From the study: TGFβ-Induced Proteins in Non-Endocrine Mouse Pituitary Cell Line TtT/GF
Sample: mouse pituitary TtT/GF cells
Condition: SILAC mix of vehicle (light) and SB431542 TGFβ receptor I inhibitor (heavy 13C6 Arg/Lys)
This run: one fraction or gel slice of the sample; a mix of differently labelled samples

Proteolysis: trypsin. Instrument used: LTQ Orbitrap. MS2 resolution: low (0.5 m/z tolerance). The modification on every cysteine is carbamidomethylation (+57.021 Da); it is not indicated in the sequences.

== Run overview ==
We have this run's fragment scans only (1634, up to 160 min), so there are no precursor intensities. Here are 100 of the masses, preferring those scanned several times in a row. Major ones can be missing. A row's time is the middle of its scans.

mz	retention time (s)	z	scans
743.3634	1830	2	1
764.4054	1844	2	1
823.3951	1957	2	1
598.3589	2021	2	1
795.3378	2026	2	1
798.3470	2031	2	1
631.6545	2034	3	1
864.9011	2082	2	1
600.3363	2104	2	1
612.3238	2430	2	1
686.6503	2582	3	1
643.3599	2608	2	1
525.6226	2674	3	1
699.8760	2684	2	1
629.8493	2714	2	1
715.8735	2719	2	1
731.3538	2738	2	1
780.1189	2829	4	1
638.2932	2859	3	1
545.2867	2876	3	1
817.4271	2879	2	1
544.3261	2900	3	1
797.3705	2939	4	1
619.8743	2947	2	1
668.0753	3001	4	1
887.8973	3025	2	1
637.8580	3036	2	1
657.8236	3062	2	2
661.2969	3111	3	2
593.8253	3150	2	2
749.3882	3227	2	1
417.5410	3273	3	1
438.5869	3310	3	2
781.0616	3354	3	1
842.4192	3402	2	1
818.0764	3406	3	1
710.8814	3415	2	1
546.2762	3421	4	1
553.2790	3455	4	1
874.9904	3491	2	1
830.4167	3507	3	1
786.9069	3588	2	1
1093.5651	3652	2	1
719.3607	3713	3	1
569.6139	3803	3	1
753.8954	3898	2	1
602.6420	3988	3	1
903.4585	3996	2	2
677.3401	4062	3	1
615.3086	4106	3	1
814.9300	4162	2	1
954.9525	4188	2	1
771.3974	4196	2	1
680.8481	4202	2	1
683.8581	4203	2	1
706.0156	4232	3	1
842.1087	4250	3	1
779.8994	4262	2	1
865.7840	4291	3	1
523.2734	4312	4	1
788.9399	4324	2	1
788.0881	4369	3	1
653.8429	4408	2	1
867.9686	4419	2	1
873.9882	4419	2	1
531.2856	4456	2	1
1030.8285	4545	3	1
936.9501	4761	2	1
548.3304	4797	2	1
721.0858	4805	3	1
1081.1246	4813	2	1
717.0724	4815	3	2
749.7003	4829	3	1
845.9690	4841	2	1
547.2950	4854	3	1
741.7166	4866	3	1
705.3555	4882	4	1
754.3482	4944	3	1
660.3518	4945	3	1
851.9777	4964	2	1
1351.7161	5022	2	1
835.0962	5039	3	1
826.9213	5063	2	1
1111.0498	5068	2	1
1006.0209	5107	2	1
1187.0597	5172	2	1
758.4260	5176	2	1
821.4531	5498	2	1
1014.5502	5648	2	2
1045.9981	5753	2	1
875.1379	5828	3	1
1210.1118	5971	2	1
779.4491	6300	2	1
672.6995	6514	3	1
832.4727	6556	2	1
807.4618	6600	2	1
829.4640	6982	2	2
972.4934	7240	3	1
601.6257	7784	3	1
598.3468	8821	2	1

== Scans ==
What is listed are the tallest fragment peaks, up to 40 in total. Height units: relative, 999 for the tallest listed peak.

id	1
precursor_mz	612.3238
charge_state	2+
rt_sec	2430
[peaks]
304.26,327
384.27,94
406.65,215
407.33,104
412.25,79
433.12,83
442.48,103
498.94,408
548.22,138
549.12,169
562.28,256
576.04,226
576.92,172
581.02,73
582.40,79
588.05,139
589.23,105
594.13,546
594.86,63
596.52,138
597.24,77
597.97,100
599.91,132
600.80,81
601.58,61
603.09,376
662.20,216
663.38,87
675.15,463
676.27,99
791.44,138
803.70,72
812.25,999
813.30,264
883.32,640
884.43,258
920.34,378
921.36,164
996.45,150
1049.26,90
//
Fragment assignments: 304.26: y2 +ER; 433.12: y3 +E; 562.28: y4 +E; 675.15: y5 +L; 812.25: y6 +H; 406.65: y6++; 883.32: y7 +A; 996.45: y8 +L; 498.94: y8++; 548.22: y9++ +V; 412.25: b5; 549.12: b6 +H; 662.20: b7 +L; 791.44: b8 +E; 920.34: b9 +E; 1049.26: b10 +E; 603.09: precursor-H2O++; 663.38: b7 13C; 676.27: y5 13C; 813.30: y6 13C; 884.43: y7 13C; 921.36: b9 13C
Possible identities:
* AGVLAHLEEER [99%]
Protein: Myosin-9 (Myh9, Q8VDD5) (or a close relative)

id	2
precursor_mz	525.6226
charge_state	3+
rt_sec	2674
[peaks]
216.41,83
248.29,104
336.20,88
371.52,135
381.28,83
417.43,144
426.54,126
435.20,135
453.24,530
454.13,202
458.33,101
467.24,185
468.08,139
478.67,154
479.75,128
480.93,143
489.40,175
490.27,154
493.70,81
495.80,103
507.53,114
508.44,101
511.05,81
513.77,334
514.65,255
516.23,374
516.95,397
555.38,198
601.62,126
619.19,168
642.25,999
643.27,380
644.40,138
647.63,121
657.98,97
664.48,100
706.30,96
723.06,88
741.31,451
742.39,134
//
Fragment assignments: 555.38: y4; 642.25: y5 +S; 741.31: y6 +V; 435.20: y7++ +Q; 478.67: y8++ +S; 664.48: y11++ +ELE; 248.29: b2 +LK[Label:13C(6)]; 706.30: b6; 467.24: b8++ +QV; 511.05: b9++ +S; 647.63: b11++ +CL; 458.33: b8-H2O++; 643.27: y5 13C; 742.39: y6 13C
Possible identities:
* LK[Label:13C(6)]ELESQVSCLEK[Label:13C(6)] [99%]
Protein: Ribosome-binding protein 1 (Rrbp1, Q99PL5)

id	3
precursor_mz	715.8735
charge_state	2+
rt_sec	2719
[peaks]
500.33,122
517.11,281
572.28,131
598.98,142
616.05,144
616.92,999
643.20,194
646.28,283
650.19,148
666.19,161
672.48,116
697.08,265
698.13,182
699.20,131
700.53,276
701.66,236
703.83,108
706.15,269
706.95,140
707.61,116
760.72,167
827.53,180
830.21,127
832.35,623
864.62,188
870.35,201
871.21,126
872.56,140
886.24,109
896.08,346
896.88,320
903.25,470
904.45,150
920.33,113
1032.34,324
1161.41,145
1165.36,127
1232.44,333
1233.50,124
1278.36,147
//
Fragment assignments: 517.11: y4; 646.28: y5 +E; 832.35: y6 +W; 903.25: y7 +A; 1032.34: y8 +E; 1161.41: y9 +E; 1232.44: y10 +A; 616.92: y10++; 666.19: y11++ +V; 598.98: b6; 1165.36: b10; 1278.36: b11 +L; 886.24: y7-NH3 or a8; 904.45: y7 13C; 1233.50: y10 13C
Possible identities:
* VVAEEAWENHLK[Label:13C(6)] [99%]
Protein: Ubiquitin carboxyl-terminal hydrolase 15 (Usp15, Q8R5H1)

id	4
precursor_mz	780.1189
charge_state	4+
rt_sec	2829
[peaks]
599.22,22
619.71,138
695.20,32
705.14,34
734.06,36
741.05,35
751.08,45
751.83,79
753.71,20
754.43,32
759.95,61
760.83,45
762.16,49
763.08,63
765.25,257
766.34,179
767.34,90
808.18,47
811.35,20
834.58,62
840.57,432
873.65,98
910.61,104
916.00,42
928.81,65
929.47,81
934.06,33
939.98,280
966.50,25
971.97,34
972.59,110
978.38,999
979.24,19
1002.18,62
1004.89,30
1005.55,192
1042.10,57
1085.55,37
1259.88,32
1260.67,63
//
Fragment assignments: 741.05: y13++; 619.71: y17+++; 1042.10: y19++ +PE; 1085.55: y20++ +S; 840.57: y23+++ +PHD; 873.65: y24+++ +V; 939.98: y26+++ +AQ; 978.38: y27+++ +D; 599.22: b6; 751.08: b15++
Possible identities:
* NADAQVPHDSPEPAAHPNLCGIDHEALNK [90%]
Protein: Putative ribosome-binding factor A, mitochondrial (Rbfa, Q6P3B9)

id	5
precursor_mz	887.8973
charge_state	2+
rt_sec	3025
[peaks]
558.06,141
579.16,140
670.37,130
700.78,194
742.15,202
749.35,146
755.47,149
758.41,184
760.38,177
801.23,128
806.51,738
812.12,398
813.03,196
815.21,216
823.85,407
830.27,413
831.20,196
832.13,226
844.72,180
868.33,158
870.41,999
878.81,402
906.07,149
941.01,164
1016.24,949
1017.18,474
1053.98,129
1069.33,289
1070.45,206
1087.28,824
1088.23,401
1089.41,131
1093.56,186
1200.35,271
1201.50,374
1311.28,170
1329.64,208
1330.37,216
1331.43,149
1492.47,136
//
Fragment assignments: 830.27: y6; 1016.24: y7 +W; 1087.28: y8 +A; 1200.35: y9 +L; 700.78: y11++ +AE; 806.51: y13++ +PN; 1069.33: y8-H2O; 558.06: b5-NH3; 742.15: b7-NH3; 878.81: precursor-H2O++; 831.20: y6 13C; 1017.18: y7 13C; 1070.45: y8-H2O 13C; 1088.23: y8 13C
Possible identities:
* YPNAELAWCQEEHK [99%]
Protein: 2-oxoglutarate dehydrogenase complex component E1 (Ogdh, Q60597)

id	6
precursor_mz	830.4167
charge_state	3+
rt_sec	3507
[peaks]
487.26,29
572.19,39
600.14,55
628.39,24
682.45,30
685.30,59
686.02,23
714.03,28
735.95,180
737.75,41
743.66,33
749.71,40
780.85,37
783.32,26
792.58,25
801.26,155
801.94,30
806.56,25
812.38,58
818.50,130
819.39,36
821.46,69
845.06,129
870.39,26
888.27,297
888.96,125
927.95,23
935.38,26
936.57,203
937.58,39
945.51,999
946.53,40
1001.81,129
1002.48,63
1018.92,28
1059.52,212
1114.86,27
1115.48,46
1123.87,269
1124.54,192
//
Fragment assignments: 682.45: y6; 628.39: y12++; 685.30: y13++ +N; 735.95: y14++ +T; 845.06: y16++ +SM; 945.51: y18++ +NS; 1059.52: y20++ +DI; 1123.87: y21++ +E; 487.26: b4; 600.14: b5 +I; 821.46: y7-NH3; 936.57: y18-H2O++; 801.26: b7 or y15++; 888.27: b8 or y17++; 1001.81: y19++ or b19++
Possible identities:
* LEEDINSSMTNSTAASRPPVTLR [99%]
Protein: Poly(rC)-binding protein 1 (Pcbp1, P60335)

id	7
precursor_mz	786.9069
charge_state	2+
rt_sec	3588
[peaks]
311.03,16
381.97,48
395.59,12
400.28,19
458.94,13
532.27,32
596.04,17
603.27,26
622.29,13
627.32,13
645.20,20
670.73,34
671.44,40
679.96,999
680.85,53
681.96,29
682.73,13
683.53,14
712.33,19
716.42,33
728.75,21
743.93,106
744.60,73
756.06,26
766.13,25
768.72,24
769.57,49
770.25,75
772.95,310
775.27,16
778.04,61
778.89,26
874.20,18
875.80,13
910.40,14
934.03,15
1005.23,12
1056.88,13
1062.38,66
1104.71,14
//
Fragment assignments: 645.20: y5; 716.42: y6 +A; 1062.38: y10; 679.96: y13++ +PAQ; 756.06: b8; 670.73: y13-H2O++
Possible identities:
* TLPAQGMGTAEVLER [99%]
Protein: Sphingosine-1-phosphate lyase 1 (Sgpl1, Q8R0X7)

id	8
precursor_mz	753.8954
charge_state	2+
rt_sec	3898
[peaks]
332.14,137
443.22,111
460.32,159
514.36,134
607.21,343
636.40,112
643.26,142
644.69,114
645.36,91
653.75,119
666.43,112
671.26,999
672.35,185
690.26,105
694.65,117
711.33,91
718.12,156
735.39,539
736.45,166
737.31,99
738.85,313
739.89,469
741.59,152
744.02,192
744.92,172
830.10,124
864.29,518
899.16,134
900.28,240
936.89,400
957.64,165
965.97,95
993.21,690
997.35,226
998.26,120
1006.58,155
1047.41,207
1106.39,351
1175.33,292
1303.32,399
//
Fragment assignments: 332.14: y3 +QGK; 460.32: y4 +Q; 607.21: y5 +F; 735.39: y6 +Q; 864.29: y7 +E; 993.21: y8 +E; 1106.39: y9 +L; 653.75: y11++ +SL; 514.36: b5; 643.26: b6 +E; 900.28: b8 +EQ; 1047.41: b9 +F; 1175.33: b10 +Q; 1303.32: b11 +Q; 443.22: y4-NH3; 736.45: y6 13C
Possible identities:
* ISSLLEEQFQQGK [99%]
Protein: Small ribosomal subunit protein eS8 (Rps8, P62242)

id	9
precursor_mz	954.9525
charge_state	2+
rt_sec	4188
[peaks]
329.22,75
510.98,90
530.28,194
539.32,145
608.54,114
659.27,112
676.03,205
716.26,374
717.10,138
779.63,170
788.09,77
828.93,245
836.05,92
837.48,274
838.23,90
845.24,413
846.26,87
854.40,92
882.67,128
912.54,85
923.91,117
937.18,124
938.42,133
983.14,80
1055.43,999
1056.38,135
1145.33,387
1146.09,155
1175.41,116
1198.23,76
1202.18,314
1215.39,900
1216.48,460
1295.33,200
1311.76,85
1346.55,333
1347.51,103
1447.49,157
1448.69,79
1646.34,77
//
Fragment assignments: 530.28: y5; 659.27: y6 +E; 716.26: y7 +G; 845.24: y8 +E; 1055.43: y10 +PI; 1215.39: y11 +C; 608.54: y11++; 1346.55: y12 +M; 1447.49: y13 +T; 788.09: y14++ +Q; 854.40: b7; 1198.23: y11-NH3; 828.93: y15-H2O++; 676.03: b6-H2O; 836.05: b7-H2O; 1175.41: b10-H2O; 1646.34: b15-NH3; 717.10: y7 13C; 846.26: y8 13C; 1056.38: y10 13C; 1216.48: y11 13C; 1347.51: y12 13C; 1448.69: y13 13C
Possible identities:
* FSVQTMCPIEGEGNIAR [99%]
Protein: Aminoacyl tRNA synthase complex-interacting multifunctional protein 2 (Aimp2, Q8R010)

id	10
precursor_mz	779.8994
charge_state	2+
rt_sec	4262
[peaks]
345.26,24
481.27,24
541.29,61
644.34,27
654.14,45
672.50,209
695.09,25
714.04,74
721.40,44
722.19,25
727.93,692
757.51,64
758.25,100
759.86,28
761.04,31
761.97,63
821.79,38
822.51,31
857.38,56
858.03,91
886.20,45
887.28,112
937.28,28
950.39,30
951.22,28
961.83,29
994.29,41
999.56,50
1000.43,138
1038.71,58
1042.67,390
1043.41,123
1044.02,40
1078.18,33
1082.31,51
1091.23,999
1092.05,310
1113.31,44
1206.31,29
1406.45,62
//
Fragment assignments: 481.27: y4; 758.25: y6 +NY; 887.28: y7 +E; 1000.43: y8 +L; 1113.31: y9 +I; 1206.31: b10; 1406.45: b12 +AE; 541.29: b5-H2O; 654.14: b6-H2O; 672.50: b6 or y11++
Possible identities:
* TICAILENYQAEK[Label:13C(6)] [99%]
Protein: Serine--tRNA ligase, cytoplasmic (Sars1, P26638)

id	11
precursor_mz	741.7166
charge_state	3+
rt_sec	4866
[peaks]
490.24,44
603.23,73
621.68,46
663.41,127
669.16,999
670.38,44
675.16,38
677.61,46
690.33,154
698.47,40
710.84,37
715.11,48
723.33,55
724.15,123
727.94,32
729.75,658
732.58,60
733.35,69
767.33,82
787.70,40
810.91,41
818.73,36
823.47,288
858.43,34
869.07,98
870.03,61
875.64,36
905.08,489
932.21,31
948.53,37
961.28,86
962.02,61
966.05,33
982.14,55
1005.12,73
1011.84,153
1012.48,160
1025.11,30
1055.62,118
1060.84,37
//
Fragment assignments: 490.24: y4; 603.23: y5 +L; 690.33: y6 +S; 932.21: y8 +EL; 677.61: y12++; 823.47: y14++ +YQ; 905.08: y15++ +Y; 961.28: y16++ +L; 1012.48: y17++ +T; 1055.62: y18++ +S; 869.07: b7; 710.84: b12++; 767.33: b13++ +L; 810.91: b14++ +S; 870.03: b7 13C
Possible identities:
* ISTLYYQLGDHELSLSEVR [99%]
Protein: DnaJ homolog subfamily C member 3 (Dnajc3, Q91YW3)

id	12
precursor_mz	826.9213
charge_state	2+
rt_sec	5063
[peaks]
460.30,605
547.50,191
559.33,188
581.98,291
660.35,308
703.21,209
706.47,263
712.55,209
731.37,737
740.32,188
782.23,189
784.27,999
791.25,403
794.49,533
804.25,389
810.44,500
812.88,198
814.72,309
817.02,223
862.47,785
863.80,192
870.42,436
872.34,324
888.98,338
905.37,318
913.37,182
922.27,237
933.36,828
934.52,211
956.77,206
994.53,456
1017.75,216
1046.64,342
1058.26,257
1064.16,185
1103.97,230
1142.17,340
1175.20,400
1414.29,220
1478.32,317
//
Fragment assignments: 460.30: y4; 559.33: y5 +V; 660.35: y6 +T; 731.37: y7 +A; 862.47: y8 +M; 933.36: y9 +A; 1046.64: y10 +I; 791.25: b7; 922.27: b8 +M; 703.21: b6-NH3; 934.52: y9 13C
Possible identities:
* FSNEEIAMATVTALR [99%]
Protein: Fructose-bisphosphate aldolase A (Aldoa, P05064)

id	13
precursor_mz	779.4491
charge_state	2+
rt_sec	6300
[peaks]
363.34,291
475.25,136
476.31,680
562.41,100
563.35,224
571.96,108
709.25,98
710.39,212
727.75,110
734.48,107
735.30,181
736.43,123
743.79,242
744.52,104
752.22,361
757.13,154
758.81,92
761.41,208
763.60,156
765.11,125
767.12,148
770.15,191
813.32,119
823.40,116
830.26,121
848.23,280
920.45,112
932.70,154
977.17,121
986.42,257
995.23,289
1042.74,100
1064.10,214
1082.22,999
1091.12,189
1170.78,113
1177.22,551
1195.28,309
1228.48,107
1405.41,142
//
Fragment assignments: 363.34: y3 +PIK[Label:13C(6)]; 476.31: y4 +L; 563.35: y5 +S; 710.39: y6 +F; 823.40: y7 +L; 986.42: y8 +Y; 1228.48: y10 +EI; 571.96: b5; 735.30: b6 +Y; 848.23: b7 +L; 995.23: b8 +F; 1082.22: b9 +S; 1195.28: b10 +L; 1405.41: b12 +PI; 830.26: b7-H2O; 770.15: precursor-H2O++
Possible identities:
* SLEEIYLFSLPIK[Label:13C(6)] [99%]
Protein: Small ribosomal subunit protein uS5 (Rps2, P25444)

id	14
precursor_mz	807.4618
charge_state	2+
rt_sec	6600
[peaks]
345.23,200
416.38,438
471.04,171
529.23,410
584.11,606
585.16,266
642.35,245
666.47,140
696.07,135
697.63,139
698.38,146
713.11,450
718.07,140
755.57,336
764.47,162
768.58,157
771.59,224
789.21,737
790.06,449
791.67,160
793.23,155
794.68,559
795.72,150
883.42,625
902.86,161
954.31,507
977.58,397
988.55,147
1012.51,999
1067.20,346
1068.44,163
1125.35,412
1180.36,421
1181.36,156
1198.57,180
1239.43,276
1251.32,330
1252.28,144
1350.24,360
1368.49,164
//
Fragment assignments: 345.23: y3 +VVK; 416.38: y4 +A; 529.23: y5 +L; 642.35: y6 +L; 755.57: y7 +L; 883.42: y8 +Q; 1012.51: y9 +E; 1125.35: y10 +L; 1239.43: y11 +N; 1198.57: b11; 1368.49: b13 +AV; 471.04: b5-H2O; 584.11: b6-H2O; 713.11: b7-H2O; 954.31: b9-H2O
Possible identities:
* ETSGNLEQLLLAVVK [99%]
Protein: Annexin A5 (Anxa5, P48036)

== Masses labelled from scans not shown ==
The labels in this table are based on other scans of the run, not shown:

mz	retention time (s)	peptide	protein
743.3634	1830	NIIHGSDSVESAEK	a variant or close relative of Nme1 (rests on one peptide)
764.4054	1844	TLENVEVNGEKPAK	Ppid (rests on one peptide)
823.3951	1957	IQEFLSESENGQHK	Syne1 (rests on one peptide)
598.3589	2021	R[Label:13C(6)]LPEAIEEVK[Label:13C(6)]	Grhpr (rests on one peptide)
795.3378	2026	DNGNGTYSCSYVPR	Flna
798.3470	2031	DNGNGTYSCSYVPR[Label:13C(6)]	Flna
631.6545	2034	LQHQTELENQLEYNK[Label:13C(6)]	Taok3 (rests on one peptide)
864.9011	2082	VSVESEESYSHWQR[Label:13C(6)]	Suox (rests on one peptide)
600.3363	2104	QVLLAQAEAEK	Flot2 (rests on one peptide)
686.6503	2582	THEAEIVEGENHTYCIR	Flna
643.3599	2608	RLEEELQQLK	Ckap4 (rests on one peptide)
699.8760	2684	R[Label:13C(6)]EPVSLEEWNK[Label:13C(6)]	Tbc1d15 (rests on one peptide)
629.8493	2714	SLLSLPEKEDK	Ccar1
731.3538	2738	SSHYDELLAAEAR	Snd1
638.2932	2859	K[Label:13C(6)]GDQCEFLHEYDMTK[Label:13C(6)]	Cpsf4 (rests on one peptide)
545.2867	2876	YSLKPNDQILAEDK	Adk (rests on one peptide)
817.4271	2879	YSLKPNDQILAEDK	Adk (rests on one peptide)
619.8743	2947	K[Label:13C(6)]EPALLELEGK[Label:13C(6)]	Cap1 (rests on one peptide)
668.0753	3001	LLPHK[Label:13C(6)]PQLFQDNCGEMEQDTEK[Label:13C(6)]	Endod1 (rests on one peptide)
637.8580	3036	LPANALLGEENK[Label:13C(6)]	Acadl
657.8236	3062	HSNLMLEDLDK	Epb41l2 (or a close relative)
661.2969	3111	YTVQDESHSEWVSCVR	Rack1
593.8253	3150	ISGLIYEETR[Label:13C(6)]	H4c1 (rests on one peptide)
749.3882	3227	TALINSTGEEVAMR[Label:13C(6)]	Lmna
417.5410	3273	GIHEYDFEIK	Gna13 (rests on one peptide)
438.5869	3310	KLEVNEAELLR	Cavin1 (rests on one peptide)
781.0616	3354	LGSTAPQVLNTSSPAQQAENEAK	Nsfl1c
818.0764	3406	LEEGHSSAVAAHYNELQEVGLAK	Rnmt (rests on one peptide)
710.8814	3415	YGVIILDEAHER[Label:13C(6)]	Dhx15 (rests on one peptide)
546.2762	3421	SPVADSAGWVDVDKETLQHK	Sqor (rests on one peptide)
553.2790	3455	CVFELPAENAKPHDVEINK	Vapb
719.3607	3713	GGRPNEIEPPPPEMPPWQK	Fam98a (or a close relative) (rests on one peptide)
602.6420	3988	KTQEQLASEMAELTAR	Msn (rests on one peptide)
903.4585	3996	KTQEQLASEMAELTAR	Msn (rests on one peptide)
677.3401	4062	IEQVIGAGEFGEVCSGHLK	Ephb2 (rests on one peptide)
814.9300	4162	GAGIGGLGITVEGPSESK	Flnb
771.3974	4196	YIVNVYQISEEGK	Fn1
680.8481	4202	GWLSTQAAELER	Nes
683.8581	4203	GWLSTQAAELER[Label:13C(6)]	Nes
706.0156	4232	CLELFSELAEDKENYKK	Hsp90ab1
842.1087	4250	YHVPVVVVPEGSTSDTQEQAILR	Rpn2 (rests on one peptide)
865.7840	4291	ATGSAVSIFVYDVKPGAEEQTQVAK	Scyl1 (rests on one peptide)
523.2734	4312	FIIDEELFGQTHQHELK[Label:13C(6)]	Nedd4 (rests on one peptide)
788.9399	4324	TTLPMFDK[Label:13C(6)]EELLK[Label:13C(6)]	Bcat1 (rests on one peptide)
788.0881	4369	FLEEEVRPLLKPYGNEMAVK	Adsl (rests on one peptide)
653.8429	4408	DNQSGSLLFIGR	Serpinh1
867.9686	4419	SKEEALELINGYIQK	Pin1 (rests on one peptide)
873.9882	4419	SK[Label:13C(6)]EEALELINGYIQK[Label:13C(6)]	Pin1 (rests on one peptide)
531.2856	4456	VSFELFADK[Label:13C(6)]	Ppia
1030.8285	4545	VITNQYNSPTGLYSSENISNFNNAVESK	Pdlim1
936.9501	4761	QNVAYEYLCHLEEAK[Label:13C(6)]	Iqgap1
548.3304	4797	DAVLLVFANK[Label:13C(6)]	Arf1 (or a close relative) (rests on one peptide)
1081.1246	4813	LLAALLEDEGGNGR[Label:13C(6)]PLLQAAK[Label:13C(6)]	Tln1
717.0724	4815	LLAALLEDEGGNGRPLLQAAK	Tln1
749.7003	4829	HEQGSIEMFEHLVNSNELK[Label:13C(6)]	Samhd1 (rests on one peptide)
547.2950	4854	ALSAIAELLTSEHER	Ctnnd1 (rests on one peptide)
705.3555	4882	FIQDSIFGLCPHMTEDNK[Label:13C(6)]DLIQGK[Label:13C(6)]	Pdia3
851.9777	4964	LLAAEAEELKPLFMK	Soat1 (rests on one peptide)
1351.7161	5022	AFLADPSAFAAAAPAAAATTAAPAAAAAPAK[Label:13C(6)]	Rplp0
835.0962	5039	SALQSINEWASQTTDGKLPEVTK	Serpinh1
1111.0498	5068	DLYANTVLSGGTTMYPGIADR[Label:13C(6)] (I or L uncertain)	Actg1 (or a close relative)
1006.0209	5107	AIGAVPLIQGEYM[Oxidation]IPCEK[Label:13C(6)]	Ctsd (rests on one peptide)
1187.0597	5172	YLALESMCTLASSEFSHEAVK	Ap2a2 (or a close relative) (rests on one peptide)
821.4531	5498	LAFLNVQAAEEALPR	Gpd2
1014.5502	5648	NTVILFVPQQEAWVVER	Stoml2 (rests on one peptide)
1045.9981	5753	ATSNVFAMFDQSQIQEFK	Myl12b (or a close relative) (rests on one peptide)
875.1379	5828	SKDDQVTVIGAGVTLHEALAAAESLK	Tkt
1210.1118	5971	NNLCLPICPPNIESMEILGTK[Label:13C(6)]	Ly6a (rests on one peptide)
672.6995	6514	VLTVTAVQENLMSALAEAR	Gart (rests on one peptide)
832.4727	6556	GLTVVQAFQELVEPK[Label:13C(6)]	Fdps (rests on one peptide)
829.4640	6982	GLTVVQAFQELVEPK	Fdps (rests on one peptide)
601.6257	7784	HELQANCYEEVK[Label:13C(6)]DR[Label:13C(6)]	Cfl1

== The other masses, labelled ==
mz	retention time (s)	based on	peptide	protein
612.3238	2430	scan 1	AGVLAHLEEER	Myh9 (or a close relative)
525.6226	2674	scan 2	LK[Label:13C(6)]ELESQVSCLEK[Label:13C(6)]	Rrbp1
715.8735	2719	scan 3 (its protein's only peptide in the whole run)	VVAEEAWENHLK[Label:13C(6)]	Usp15 (rests on one peptide)
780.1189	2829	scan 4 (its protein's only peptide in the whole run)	NADAQVPHDSPEPAAHPNLCGIDHEALNK	Rbfa (rests on one peptide)
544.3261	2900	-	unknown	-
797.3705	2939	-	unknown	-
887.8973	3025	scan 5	YPNAELAWCQEEHK	Ogdh
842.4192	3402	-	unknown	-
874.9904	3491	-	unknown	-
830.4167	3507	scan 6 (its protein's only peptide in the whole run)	LEEDINSSMTNSTAASRPPVTLR	Pcbp1 (rests on one peptide)
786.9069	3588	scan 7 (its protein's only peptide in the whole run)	TLPAQGMGTAEVLER	Sgpl1 (rests on one peptide)
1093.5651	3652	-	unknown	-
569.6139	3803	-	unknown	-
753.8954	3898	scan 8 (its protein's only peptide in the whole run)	ISSLLEEQFQQGK	Rps8 (rests on one peptide)
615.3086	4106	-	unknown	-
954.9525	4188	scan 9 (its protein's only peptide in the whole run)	FSVQTMCPIEGEGNIAR	Aimp2 (rests on one peptide)
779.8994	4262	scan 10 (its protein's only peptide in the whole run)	TICAILENYQAEK[Label:13C(6)]	Sars1 (rests on one peptide)
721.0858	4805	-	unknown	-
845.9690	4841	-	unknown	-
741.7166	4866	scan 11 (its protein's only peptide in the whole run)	ISTLYYQLGDHELSLSEVR	Dnajc3 (rests on one peptide)
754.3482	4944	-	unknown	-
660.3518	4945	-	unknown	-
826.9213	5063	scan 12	FSNEEIAMATVTALR	Aldoa
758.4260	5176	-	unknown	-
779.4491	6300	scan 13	SLEEIYLFSLPIK[Label:13C(6)]	Rps2
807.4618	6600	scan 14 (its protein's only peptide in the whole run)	ETSGNLEQLLLAVVK	Anxa5 (rests on one peptide)
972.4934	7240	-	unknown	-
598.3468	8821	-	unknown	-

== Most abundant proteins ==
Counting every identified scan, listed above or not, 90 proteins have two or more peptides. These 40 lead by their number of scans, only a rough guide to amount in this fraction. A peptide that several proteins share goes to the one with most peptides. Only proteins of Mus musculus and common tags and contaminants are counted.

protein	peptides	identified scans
Vimentin (Vim, P20152)	6	188
Actin, cytoplasmic 2 (Actg1, P63260) (or a close relative)	5	146
Alpha-enolase (Eno1, P17182)	2	29
Plectin (Plec, Q9QXS1)	13	22
Filamin-A (Flna, Q8BTM8)	7	16
Serpin H1 (Serpinh1, P19324)	5	14
Myosin-9 (Myh9, Q8VDD5)	6	13
Endoplasmic reticulum chaperone BiP (Hspa5, P20029)	6	12
Fibronectin (Fn1, P11276)	5	12
2-oxoglutarate dehydrogenase complex component E1 (Ogdh, Q60597)	7	11
Heat shock protein HSP 90-beta (Hsp90ab1, P11499)	6	11
Band 4.1-like protein 2 (Epb41l2, O70318)	4	10
Talin-1 (Tln1, P26039)	4	10
Bifunctional glutamate/proline--tRNA ligase (Eprs1, Q8CGC7)	5	8
Filamin-B (Flnb, Q80X90)	5	7
Bifunctional purine biosynthesis protein ATIC (Atic, Q9CWJ9)	3	7
Annexin A1 (Anxa1, P10107)	3	7
Small ribosomal subunit protein uS8 (Rps15a, P62245)	2	7
Small ribosomal subunit protein RACK1 (Rack1, P68040)	2	7
Cytoplasmic dynein 1 heavy chain 1 (Dync1h1, Q9JHU4)	5	6
26S proteasome non-ATPase regulatory subunit 2 (Psmd2, Q8VDM4)	4	6
Ras GTPase-activating-like protein IQGAP1 (Iqgap1, Q9JKF1)	3	6
Actin, aortic smooth muscle (Acta2, P62737) (or a close relative)	3	6
Splicing factor 3B subunit 2 (Sf3b2, Q3UJB0)	3	6
Ribosome-binding protein 1 (Rrbp1, Q99PL5)	3	6
Kinectin 1 (Ktn1, F8VQC7)	3	6
Cofilin-1 (Cfl1, P18760)	2	6
NSFL1 cofactor p47 (Nsfl1c, Q9CZ44)	2	6
Fructose-bisphosphate aldolase A (Aldoa, P05064)	4	5
Heat shock protein HSP 90-alpha (Hsp90aa1, P07901)	3	5
Spectrin beta chain, non-erythrocytic 1 (Sptbn1, Q62261)	3	5
ELAV-like protein 1 (Elavl1, P70372)	3	5
Electron transfer flavoprotein subunit beta (Etfb, Q9DCW4)	2	5
Elongation factor 1-alpha 1 (Eef1a1, P10126)	2	5
Ornithine aminotransferase, mitochondrial (Oat, P29758)	2	5
Endoplasmin (Hsp90b1, P08113)	2	5
Vesicle-associated membrane protein-associated protein B (Vapb, Q9QY76)	2	5
60 kDa heat shock protein, mitochondrial (Hspd1, P63038)	4	4
Prelamin-A/C (Lmna, P48678)	3	4
ATP-dependent RNA helicase DDX3X (Ddx3x, Q62167) (or a close relative)	3	4